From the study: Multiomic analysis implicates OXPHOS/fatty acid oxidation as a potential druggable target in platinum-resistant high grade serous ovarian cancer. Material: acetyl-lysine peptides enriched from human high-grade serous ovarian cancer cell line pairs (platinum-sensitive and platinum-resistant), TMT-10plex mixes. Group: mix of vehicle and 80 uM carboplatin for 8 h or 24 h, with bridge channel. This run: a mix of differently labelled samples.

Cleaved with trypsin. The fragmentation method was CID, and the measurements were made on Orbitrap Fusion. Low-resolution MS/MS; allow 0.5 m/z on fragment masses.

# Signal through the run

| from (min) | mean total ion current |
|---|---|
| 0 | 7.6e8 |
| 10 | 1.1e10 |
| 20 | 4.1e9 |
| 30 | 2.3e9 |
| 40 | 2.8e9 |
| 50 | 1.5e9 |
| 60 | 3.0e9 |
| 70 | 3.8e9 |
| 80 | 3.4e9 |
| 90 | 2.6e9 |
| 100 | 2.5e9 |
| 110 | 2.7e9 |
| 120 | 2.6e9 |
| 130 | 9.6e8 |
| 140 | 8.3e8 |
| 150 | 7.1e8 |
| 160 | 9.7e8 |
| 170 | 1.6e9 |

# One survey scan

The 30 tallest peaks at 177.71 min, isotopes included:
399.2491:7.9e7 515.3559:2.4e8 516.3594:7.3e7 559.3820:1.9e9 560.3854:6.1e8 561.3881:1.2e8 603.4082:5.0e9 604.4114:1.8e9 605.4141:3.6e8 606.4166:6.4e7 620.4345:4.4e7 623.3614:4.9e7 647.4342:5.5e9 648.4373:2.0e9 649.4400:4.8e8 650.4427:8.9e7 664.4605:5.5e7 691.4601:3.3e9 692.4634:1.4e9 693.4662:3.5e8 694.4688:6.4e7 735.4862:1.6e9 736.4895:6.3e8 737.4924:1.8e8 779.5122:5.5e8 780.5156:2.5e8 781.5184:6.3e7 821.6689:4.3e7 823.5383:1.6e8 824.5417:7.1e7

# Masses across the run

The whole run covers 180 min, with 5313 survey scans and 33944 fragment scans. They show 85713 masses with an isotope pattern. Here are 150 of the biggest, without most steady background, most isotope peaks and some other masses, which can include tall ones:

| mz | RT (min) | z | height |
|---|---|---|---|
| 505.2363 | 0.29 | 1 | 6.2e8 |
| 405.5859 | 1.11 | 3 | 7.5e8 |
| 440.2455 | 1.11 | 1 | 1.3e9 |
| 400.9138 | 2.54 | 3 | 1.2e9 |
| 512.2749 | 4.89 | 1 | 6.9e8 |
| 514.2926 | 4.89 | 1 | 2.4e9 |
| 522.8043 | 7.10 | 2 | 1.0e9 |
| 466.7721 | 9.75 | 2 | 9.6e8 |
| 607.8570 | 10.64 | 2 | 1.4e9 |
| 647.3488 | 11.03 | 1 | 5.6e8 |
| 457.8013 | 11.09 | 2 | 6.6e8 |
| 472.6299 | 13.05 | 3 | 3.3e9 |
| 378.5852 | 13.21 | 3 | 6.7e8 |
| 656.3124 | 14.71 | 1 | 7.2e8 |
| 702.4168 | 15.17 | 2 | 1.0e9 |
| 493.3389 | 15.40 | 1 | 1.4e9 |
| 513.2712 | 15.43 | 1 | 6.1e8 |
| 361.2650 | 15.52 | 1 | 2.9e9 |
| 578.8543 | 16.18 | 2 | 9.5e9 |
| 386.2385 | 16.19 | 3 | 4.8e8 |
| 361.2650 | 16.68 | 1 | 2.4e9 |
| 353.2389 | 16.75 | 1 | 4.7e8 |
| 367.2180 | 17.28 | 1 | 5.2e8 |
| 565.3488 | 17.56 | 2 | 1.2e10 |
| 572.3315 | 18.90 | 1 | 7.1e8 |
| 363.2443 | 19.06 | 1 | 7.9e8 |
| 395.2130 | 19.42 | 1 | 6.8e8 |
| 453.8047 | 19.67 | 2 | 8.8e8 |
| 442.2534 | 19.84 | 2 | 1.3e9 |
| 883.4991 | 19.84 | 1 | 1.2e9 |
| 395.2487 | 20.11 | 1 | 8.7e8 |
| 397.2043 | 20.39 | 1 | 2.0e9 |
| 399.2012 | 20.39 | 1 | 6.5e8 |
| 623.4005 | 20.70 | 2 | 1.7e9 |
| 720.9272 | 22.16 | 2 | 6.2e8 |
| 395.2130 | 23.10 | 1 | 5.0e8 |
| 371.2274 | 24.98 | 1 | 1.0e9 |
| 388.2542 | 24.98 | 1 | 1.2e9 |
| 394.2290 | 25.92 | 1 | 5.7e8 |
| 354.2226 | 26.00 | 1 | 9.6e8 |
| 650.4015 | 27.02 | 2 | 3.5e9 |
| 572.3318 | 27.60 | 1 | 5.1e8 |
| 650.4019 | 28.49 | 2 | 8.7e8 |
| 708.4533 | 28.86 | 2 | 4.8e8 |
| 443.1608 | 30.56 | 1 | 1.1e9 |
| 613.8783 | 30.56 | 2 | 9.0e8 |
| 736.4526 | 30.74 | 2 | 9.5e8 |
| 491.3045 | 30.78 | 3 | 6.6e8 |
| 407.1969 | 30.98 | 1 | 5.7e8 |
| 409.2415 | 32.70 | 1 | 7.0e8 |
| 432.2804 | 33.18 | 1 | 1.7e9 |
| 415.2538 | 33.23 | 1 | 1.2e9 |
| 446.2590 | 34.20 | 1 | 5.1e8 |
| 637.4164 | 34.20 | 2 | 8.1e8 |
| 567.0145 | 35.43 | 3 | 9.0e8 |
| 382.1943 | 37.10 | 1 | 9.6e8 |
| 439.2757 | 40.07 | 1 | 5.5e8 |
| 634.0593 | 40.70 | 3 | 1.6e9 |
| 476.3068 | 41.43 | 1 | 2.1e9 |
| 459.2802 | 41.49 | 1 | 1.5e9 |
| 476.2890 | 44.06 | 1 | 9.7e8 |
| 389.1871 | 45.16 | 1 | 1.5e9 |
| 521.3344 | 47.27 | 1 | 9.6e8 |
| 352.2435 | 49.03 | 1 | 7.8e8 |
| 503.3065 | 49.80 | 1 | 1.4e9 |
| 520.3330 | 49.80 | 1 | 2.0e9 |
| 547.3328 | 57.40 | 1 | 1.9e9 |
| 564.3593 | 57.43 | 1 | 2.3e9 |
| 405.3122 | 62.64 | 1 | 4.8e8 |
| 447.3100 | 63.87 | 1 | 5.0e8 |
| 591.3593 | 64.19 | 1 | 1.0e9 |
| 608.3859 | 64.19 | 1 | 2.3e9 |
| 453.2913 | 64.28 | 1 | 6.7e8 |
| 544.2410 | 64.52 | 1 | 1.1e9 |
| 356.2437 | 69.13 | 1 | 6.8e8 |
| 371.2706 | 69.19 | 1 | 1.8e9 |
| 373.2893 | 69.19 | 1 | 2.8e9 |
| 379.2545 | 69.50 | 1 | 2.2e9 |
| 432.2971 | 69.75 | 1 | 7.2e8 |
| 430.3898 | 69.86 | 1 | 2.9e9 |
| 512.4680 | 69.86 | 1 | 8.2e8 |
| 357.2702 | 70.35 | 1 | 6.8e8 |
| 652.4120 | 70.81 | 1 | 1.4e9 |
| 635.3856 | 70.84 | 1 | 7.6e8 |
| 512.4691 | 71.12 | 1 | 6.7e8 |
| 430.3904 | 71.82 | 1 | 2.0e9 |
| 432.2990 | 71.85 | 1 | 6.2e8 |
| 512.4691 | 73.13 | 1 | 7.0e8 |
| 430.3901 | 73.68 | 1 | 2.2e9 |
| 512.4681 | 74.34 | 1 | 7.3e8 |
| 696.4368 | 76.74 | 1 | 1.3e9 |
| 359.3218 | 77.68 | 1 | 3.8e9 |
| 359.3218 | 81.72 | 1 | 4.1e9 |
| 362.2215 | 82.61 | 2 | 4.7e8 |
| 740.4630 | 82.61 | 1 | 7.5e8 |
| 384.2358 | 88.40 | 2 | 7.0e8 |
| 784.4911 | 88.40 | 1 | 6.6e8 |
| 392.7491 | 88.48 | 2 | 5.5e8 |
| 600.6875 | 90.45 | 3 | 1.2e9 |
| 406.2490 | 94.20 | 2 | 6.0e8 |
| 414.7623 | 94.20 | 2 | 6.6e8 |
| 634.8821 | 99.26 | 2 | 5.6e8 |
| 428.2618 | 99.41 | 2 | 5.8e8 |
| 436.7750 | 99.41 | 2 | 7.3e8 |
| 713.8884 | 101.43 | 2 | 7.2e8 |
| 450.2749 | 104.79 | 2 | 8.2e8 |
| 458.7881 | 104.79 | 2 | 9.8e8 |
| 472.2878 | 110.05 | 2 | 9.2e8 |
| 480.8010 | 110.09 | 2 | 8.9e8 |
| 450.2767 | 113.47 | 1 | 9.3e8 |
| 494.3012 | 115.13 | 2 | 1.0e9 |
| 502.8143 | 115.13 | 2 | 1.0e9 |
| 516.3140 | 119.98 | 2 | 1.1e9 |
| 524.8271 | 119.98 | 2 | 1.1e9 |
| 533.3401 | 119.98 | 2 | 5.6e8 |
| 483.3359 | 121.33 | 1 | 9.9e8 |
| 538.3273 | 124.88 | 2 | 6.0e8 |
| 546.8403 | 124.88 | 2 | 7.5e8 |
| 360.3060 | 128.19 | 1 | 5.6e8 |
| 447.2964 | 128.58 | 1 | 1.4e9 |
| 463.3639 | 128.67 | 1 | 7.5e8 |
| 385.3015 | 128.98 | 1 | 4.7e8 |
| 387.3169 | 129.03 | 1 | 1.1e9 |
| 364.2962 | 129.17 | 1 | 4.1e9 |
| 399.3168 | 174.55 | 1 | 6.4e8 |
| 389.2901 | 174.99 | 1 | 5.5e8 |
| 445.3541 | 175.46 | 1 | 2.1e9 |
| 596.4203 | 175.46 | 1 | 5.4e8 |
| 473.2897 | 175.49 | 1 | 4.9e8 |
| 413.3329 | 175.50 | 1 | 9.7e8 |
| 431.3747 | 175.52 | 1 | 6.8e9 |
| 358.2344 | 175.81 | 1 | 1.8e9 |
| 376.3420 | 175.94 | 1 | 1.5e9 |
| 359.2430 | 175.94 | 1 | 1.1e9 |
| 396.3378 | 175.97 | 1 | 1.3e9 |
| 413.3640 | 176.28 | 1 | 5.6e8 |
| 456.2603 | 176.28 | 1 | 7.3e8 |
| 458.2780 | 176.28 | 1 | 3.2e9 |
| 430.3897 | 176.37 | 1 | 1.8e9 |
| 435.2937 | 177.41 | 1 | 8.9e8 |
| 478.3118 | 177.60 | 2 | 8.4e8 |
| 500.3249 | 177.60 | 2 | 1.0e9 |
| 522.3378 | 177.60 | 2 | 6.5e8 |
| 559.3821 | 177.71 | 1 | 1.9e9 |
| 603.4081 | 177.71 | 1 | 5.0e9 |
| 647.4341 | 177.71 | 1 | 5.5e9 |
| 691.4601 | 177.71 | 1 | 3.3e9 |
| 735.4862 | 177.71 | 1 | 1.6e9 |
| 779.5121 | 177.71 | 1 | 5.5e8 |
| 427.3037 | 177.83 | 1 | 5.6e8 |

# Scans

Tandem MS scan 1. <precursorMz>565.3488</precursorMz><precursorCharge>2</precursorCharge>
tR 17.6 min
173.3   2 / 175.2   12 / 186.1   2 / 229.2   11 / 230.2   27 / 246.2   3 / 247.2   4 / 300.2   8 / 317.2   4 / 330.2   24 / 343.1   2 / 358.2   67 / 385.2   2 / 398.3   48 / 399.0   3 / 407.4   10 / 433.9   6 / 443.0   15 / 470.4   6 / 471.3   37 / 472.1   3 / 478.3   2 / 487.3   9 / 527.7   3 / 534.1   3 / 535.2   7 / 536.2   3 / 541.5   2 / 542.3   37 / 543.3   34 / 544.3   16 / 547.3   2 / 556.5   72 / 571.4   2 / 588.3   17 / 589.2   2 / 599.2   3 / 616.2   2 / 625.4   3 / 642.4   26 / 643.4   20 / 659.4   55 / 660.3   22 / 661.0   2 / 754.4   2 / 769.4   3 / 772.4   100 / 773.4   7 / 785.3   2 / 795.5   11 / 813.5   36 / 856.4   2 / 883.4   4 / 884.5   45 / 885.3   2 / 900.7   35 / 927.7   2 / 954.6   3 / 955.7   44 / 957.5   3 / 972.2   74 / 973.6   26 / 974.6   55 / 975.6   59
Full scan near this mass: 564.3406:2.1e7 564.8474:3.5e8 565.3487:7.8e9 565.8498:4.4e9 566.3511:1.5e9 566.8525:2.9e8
Peak annotations: y1 +R at 175.2 | y2 +A at 246.2 | y3 +A at 317.2 | y4 +K[Acetyl] at 487.3 | y5 +T at 588.3 | y6 +A at 659.4 | y7 +L at 772.4 | b1 +[TMT6plex]-Q at 358.2 | b2 +L at 471.3 | b3 +A at 542.3 | b5 +TK[Acetyl] at 813.5 | b5²⁺ at 407.4 | b6 +A at 884.5 | b6²⁺ at 443.0 | b7 +A at 955.7 | y2-NH3 at 229.2 | y3-NH3 at 300.2 | y5-NH3 at 571.4 | y6-NH3 at 642.4 | y7-H2O at 754.4 | b4-H2O at 625.4 | b5-H2O at 795.5 | a1 at 330.2 | a7 at 927.7 | parent-H2O²⁺ at 556.5 | y5 isotope at 589.2 | y6 isotope at 660.3 | y7 isotope at 773.4 | b6 isotope at 885.3
Assignment: [TMT6plex]-QLATK[Acetyl]AAR - 99%
Source protein: Histone H3.1 (H3C1, P68431) (or a close relative)

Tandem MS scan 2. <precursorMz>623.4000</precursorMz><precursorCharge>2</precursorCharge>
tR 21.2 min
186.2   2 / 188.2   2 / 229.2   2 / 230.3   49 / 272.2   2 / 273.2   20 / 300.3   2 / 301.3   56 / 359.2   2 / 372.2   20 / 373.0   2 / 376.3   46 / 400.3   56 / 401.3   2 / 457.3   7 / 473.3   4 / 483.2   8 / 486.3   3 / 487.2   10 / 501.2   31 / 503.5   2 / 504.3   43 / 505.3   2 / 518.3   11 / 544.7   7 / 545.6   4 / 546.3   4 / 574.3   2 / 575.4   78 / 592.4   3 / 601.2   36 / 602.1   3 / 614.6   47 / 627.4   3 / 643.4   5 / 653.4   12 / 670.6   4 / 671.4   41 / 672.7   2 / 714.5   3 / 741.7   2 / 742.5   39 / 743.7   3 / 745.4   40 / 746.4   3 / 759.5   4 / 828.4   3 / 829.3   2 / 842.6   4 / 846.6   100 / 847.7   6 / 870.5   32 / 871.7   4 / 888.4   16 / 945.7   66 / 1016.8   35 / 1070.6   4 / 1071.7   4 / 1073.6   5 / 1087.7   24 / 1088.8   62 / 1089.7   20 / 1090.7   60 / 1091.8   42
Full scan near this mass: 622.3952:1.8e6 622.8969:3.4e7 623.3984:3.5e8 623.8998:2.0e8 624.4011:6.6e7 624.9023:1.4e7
Peak annotations: y1 +K[TMT6plex] at 376.3 | y2 +Q at 504.3 | y3 +A at 575.4 | y4 +K[Acetyl] at 745.4 | y5 +T at 846.6 | y6 +V at 945.7 | b1 +[TMT6plex]-A at 301.3 | b2 +V at 400.3 | b3 +T at 501.2 | b4 +K[Acetyl] at 671.4 | b5 +A at 742.5 | b6 +Q at 870.5 | y1-NH3 at 359.2 | y2-H2O at 486.3 | y2-NH3 at 487.2 | b3-H2O at 483.2 | b4-H2O at 653.4 | a1 at 273.2 | a2 at 372.2 | a5 at 714.5 | a6 at 842.6 | parent-H2O²⁺ at 614.6 | b2 isotope at 401.3 | y2 isotope at 505.3 | y4 isotope at 746.4 | y5 isotope at 847.7
Assignment: [TMT6plex]-AVTK[Acetyl]AQK[TMT6plex] - 99%
Source protein: Histone H2B type 1-J (H2BC11, P06899) (or a close relative)

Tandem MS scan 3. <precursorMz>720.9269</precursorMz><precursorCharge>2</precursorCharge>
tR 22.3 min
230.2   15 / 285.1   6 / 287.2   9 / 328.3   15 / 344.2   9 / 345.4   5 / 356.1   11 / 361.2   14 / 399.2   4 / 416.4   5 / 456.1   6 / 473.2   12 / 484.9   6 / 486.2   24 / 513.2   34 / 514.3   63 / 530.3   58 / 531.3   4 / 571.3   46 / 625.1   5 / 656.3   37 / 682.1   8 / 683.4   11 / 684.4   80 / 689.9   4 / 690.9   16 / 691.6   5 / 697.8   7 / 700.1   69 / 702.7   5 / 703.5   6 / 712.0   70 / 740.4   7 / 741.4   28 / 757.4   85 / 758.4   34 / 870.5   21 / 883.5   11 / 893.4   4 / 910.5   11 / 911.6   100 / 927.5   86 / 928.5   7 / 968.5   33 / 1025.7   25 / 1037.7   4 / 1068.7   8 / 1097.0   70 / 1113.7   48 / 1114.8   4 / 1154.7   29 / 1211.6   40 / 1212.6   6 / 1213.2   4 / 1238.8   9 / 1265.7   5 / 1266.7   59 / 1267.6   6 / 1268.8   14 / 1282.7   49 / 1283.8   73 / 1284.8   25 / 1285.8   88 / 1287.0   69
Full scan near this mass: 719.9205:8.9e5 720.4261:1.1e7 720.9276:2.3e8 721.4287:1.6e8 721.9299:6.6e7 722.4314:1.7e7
Peak annotations: y4 at 416.4 | y5 +P at 513.2 | y6 +K[Acetyl] at 683.4 | y10 at 1097.0 | b7 at 1025.7 | b10 +ALG at 1266.7 | y3-NH3 at 328.3 | y4-NH3 at 399.2 | b5-H2O at 740.4 | b5-NH3 at 741.4 | b6-H2O at 910.5 | a8 at 1068.7 | a10 at 1238.8 | parent-H2O²⁺ at 712.0 | b10 isotope at 1267.6
Assignment: [TMT6plex]-DSGRLK[Acetyl]PALGR - 80%
Source protein: DNA repair protein RAD51 homolog 4 (RAD51D, O75771), if the peptide is right

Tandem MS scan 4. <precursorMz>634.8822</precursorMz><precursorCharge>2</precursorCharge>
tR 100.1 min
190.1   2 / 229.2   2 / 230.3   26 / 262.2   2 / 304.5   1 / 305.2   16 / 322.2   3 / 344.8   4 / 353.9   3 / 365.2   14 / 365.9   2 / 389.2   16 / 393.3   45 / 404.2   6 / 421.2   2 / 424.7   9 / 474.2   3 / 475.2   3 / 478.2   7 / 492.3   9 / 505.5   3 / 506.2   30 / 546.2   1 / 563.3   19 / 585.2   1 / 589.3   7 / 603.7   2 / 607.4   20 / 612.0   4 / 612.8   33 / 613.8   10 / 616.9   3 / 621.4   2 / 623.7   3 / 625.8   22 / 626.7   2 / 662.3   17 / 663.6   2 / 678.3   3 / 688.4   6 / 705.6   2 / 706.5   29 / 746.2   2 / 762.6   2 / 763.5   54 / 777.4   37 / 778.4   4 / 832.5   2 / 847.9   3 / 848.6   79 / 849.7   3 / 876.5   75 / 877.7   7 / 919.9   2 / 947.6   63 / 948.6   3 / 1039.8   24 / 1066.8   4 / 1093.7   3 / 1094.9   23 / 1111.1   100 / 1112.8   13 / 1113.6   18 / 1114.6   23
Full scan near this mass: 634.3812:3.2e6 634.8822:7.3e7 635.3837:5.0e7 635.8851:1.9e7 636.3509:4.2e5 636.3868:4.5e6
Peak annotations: y2 +FR at 322.2 | y4 +AV at 492.3 | y5 +A at 563.3 | y6 +V at 662.3 | y7 +T at 763.5 | y8 +L at 876.5 | b1 +[TMT6plex]-Y at 393.3 | b2 +L at 506.2 | b3 +T at 607.4 | b4 +V at 706.5 | b5 +A at 777.4 | b6 +A at 848.6 | b7 +V at 947.6 | b8 +F at 1094.9 | y2-NH3 at 305.2 | y3-NH3 at 404.2 | b3-H2O at 589.3 | b4-H2O at 688.4 | a1 at 365.2 | a2 at 478.2 | parent-H2O²⁺ at 625.8 | b5 isotope at 778.4 | b6 isotope at 849.7 | y8 isotope at 877.7 | b7 isotope at 948.6
Assignment: [TMT6plex]-YLTVAAVFR - 99%
Source protein: Tubulin beta chain (TUBB, P07437) (or a close relative)

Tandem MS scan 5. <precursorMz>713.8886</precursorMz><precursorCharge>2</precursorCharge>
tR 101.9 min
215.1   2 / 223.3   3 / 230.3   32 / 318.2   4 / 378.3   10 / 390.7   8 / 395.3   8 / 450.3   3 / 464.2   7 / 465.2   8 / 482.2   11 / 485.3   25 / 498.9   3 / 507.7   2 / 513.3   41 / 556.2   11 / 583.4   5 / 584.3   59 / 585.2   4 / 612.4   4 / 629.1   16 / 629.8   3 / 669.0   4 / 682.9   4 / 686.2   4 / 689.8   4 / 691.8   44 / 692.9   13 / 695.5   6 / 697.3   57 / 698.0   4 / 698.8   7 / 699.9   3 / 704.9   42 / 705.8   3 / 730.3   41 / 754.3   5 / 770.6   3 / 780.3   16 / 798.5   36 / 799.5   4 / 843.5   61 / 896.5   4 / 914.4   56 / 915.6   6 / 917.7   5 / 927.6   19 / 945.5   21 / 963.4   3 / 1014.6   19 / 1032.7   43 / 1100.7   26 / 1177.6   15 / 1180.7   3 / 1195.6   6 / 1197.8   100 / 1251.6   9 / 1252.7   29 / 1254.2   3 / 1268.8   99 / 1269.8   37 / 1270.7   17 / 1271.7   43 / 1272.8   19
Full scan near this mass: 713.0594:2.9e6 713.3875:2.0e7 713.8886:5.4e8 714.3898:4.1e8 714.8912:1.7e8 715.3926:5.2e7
Peak annotations: y3 +YGR at 395.3 | y4 +S at 482.2 | y5 +F at 629.1 | y6 +T at 730.3 | y7 +L at 843.5 | y8 +A at 914.4 | y9 +W at 1100.7 | b2 +[TMT6plex]-PW at 513.3 | b3 +A at 584.3 | b4 +L at 697.3 | b5 +T at 798.5 | b6 +F at 945.5 | b7 +S at 1032.7 | b8 +Y at 1195.6 | b9 +G at 1252.7 | y2-NH3 at 215.1 | y3-NH3 at 378.3 | y4-H2O at 464.2 | y4-NH3 at 465.2 | y8-H2O at 896.5 | b5-H2O at 780.3 | b6-H2O at 927.6 | b7-H2O at 1014.6 | b8-H2O at 1177.6 | a2 at 485.3 | a3 at 556.2 | parent-H2O²⁺ at 704.9 | b3 isotope at 585.2 | b5 isotope at 799.5
Assignment: [TMT6plex]-PWALTFSYGR - 99%
Source protein: Fructose-bisphosphate aldolase A (ALDOA, P04075) (or a close relative)

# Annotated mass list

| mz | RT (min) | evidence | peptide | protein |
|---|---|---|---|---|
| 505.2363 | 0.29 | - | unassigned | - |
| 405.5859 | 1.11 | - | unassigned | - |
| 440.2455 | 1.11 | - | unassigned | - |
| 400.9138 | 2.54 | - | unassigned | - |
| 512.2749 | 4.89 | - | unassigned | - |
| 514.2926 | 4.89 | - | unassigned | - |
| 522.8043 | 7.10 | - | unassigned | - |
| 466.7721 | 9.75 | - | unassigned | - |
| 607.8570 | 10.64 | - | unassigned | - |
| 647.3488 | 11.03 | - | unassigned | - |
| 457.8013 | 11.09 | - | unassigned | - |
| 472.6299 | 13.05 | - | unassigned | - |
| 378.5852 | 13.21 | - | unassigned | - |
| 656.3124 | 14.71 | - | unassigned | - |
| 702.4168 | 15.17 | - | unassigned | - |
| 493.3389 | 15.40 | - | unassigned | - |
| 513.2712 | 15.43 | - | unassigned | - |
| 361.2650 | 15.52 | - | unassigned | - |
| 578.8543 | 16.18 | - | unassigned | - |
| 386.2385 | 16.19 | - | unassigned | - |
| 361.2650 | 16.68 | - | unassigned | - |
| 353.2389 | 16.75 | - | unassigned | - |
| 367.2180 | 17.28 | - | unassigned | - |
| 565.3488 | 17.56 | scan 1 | [TMT6plex]-QLATK[Acetyl]AAR | H3C1 (or a close relative) |
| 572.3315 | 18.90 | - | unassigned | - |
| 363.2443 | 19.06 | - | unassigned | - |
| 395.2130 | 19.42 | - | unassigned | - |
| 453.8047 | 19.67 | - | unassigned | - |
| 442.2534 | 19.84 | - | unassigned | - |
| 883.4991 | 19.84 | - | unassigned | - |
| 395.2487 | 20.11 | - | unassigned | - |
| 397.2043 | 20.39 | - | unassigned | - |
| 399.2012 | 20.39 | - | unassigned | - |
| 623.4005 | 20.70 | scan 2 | [TMT6plex]-AVTK[Acetyl]AQK[TMT6plex] | H2BC11 (or a close relative) |
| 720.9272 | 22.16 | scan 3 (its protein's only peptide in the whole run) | [TMT6plex]-DSGRLK[Acetyl]PALGR (uncertain) | RAD51D, if the peptide is right (rests on one peptide) |
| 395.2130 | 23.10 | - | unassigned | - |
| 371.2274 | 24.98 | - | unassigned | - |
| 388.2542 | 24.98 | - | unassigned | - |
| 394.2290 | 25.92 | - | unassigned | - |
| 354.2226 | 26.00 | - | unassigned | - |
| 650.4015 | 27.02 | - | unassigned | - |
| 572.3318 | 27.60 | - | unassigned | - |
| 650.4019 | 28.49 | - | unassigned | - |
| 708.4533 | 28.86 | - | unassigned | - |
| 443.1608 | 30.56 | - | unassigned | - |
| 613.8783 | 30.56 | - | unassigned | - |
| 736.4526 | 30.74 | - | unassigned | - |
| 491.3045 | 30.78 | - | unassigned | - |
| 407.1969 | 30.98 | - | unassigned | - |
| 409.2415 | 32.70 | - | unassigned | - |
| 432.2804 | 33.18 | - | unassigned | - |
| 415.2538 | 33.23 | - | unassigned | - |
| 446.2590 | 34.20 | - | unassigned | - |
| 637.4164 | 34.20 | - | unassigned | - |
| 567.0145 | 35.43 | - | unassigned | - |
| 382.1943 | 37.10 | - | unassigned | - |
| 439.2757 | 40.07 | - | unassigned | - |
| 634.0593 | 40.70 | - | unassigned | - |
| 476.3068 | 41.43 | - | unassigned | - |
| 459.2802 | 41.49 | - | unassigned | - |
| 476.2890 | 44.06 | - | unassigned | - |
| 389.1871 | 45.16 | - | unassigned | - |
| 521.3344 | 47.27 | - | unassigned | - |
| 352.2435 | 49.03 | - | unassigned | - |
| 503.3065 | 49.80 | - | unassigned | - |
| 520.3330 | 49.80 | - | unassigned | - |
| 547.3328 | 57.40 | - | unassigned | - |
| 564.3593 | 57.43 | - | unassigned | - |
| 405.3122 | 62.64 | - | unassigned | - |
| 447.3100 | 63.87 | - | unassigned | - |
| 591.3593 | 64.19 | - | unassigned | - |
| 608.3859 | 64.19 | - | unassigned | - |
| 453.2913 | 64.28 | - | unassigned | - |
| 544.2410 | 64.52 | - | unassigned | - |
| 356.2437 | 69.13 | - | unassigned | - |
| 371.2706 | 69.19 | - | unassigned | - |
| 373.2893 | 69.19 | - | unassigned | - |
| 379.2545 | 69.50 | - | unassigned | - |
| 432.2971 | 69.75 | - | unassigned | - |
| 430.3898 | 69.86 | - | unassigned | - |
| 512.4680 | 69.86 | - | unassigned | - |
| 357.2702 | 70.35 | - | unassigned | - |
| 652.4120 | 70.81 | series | probably a PEG-type polymer or detergent, one of a series 44.026 Da apart in neutral mass | - |
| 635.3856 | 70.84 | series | probably a PEG-type polymer or detergent, one of a series 44.026 Da apart in neutral mass | - |
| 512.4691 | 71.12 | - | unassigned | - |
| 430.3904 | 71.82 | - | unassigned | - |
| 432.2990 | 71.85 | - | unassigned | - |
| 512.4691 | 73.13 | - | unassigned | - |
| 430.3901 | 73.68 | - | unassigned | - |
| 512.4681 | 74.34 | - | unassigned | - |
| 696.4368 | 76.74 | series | probably a PEG-type polymer or detergent, one of a series 44.026 Da apart in neutral mass | - |
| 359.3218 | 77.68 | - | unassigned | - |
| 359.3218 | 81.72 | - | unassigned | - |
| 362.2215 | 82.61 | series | probably a PEG-type polymer or detergent, one of a series 44.026 Da apart in neutral mass | - |
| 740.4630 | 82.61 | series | probably a PEG-type polymer or detergent, one of a series 44.026 Da apart in neutral mass | - |
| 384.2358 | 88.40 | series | probably a PEG-type polymer or detergent, one of a series 44.026 Da apart in neutral mass | - |
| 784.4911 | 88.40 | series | probably a PEG-type polymer or detergent, one of a series 44.026 Da apart in neutral mass | - |
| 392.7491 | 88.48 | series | probably a PEG-type polymer or detergent, one of a series 44.026 Da apart in neutral mass | - |
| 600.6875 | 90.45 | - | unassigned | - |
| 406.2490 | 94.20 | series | probably a PEG-type polymer or detergent, one of a series 44.026 Da apart in neutral mass | - |
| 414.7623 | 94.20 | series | probably a PEG-type polymer or detergent, one of a series 44.026 Da apart in neutral mass | - |
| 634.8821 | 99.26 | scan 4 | [TMT6plex]-YLTVAAVFR | TUBB (or a close relative) |
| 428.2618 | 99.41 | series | probably a PEG-type polymer or detergent, one of a series 44.026 Da apart in neutral mass | - |
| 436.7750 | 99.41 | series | probably a PEG-type polymer or detergent, one of a series 44.026 Da apart in neutral mass | - |
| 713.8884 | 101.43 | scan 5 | [TMT6plex]-PWALTFSYGR | ALDOA (or a close relative) |
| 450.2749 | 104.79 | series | probably a PEG-type polymer or detergent, one of a series 44.026 Da apart in neutral mass | - |
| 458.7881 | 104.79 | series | probably a PEG-type polymer or detergent, one of a series 44.026 Da apart in neutral mass | - |
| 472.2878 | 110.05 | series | probably a PEG-type polymer or detergent, one of a series 44.026 Da apart in neutral mass | - |
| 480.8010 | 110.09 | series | probably a PEG-type polymer or detergent, one of a series 44.026 Da apart in neutral mass | - |
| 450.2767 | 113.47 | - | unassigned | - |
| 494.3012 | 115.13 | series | probably a PEG-type polymer or detergent, one of a series 44.026 Da apart in neutral mass | - |
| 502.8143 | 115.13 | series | probably a PEG-type polymer or detergent, one of a series 44.026 Da apart in neutral mass | - |
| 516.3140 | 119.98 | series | probably a PEG-type polymer or detergent, one of a series 44.026 Da apart in neutral mass | - |
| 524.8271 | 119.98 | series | probably a PEG-type polymer or detergent, one of a series 44.026 Da apart in neutral mass | - |
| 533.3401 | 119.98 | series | probably a PEG-type polymer or detergent, one of a series 44.026 Da apart in neutral mass | - |
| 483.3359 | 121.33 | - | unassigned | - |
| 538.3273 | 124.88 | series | probably a PEG-type polymer or detergent, one of a series 44.026 Da apart in neutral mass | - |
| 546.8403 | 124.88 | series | probably a PEG-type polymer or detergent, one of a series 44.026 Da apart in neutral mass | - |
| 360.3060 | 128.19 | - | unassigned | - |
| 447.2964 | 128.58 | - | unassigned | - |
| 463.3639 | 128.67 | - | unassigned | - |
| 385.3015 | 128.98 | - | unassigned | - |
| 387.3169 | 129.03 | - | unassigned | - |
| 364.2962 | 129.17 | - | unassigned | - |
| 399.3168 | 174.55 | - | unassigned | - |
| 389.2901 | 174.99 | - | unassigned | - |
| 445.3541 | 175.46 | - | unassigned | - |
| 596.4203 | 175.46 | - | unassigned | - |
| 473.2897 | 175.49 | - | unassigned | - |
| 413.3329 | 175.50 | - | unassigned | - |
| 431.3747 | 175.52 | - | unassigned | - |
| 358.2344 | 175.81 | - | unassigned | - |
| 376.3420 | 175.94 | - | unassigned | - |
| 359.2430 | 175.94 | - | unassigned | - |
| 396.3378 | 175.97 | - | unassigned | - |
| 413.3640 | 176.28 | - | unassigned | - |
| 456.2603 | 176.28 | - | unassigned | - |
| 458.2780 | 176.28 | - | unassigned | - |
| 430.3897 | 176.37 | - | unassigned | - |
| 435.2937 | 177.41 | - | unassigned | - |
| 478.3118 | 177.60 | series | probably a PEG-type polymer or detergent, one of a series 44.026 Da apart in neutral mass | - |
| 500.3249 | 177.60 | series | probably a PEG-type polymer or detergent, one of a series 44.026 Da apart in neutral mass | - |
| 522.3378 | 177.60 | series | probably a PEG-type polymer or detergent, one of a series 44.026 Da apart in neutral mass | - |
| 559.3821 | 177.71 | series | probably a PEG-type polymer or detergent, one of a series 44.026 Da apart in neutral mass | - |
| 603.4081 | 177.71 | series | probably a PEG-type polymer or detergent, one of a series 44.026 Da apart in neutral mass | - |
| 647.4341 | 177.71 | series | probably a PEG-type polymer or detergent, one of a series 44.026 Da apart in neutral mass | - |
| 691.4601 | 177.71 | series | probably a PEG-type polymer or detergent, one of a series 44.026 Da apart in neutral mass | - |
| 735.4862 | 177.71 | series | probably a PEG-type polymer or detergent, one of a series 44.026 Da apart in neutral mass | - |
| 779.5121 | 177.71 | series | probably a PEG-type polymer or detergent, one of a series 44.026 Da apart in neutral mass | - |
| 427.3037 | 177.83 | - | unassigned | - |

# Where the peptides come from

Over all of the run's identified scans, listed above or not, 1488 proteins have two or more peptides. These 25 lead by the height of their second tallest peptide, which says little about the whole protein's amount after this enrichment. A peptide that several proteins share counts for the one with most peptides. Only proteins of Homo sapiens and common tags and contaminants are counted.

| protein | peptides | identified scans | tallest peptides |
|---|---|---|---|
| Elongation factor 1-alpha 1 (EEF1A1, P68104) (or a close relative) | 28 | 93 | 3.0e8 3.0e8 2.8e8 |
| Histone H2B type 1-J (H2BC11, P06899) (or a close relative) | 17 | 37 | 1.7e9 3.0e8 2.5e8 |
| High mobility group protein B1 (HMGB1, P09429) | 11 | 19 | 3.0e8 2.3e8 1.3e7 |
| Heterogeneous nuclear ribonucleoprotein A/B (HNRNPAB, Q99729) | 8 | 25 | 3.0e8 1.8e8 2.5e7 |
| Actin, cytoplasmic 2 (ACTG1, P63261) | 26 | 83 | 2.6e8 1.7e8 8.4e7 |
| Heterogeneous nuclear ribonucleoprotein D0 (HNRNPD, Q14103) | 11 | 19 | 4.4e8 1.3e8 6.9e7 |
| Small ribosomal subunit protein eS7 (RPS7, P62081) | 8 | 12 | 1.5e8 1.3e8 3.3e6 |
| Tubulin beta chain (TUBB, P07437) | 32 | 74 | 5.6e8 1.2e8 1.1e8 |
| Calreticulin (CALR, P27797) | 16 | 37 | 1.6e8 1.2e8 9.0e7 |
| Nucleophosmin (NPM1, P06748) | 17 | 32 | 3.1e8 1.2e8 1.0e8 |
| Heterogeneous nuclear ribonucleoprotein A0 (HNRNPA0, Q13151) | 5 | 9 | 2.7e8 1.2e8 5.5e6 |
| Nucleolin (NCL, P19338) | 35 | 63 | 1.5e8 1.1e8 1.1e8 |
| Glutathione S-transferase P (GSTP1, P09211) | 12 | 22 | 1.1e8 1.0e8 9.6e7 |
| Histone H4 (H4C1, P62805) | 9 | 22 | 2.4e8 9.6e7 6.4e7 |
| Heat shock protein HSP 90-alpha (HSP90AA1, P07900) | 23 | 42 | 4.1e8 9.5e7 5.5e7 |
| Annexin A2 (ANXA2, P07355) | 30 | 45 | 1.9e8 9.4e7 8.0e7 |
| Endoplasmin (HSP90B1, P14625) | 21 | 32 | 1.0e8 9.0e7 8.1e7 |
| L-lactate dehydrogenase A chain (LDHA, P00338) | 17 | 23 | 2.0e8 9.0e7 1.2e7 |
| Alpha-enolase (ENO1, P06733) | 39 | 132 | 2.4e8 8.8e7 5.9e7 |
| Large ribosomal subunit protein eL19 (RPL19, P84098) | 5 | 8 | 9.3e7 8.8e7 1.2e7 |
| Heterogeneous nuclear ribonucleoprotein U (HNRNPU, Q00839) | 22 | 34 | 1.2e8 8.6e7 5.7e7 |
| Profilin-1 (PFN1, P07737) | 12 | 24 | 4.6e8 8.6e7 2.3e7 |
| Small nuclear ribonucleoprotein-associated proteins B and B' (SNRPB, P14678) (or a close relative) | 4 | 5 | 1.8e8 8.1e7 1.1e7 |
| Elongation factor 2 (EEF2, P13639) | 35 | 53 | 9.2e7 8.0e7 6.0e7 |
| Peptidyl-prolyl cis-trans isomerase A (PPIA, P62937) | 17 | 33 | 2.3e8 8.0e7 2.1e7 |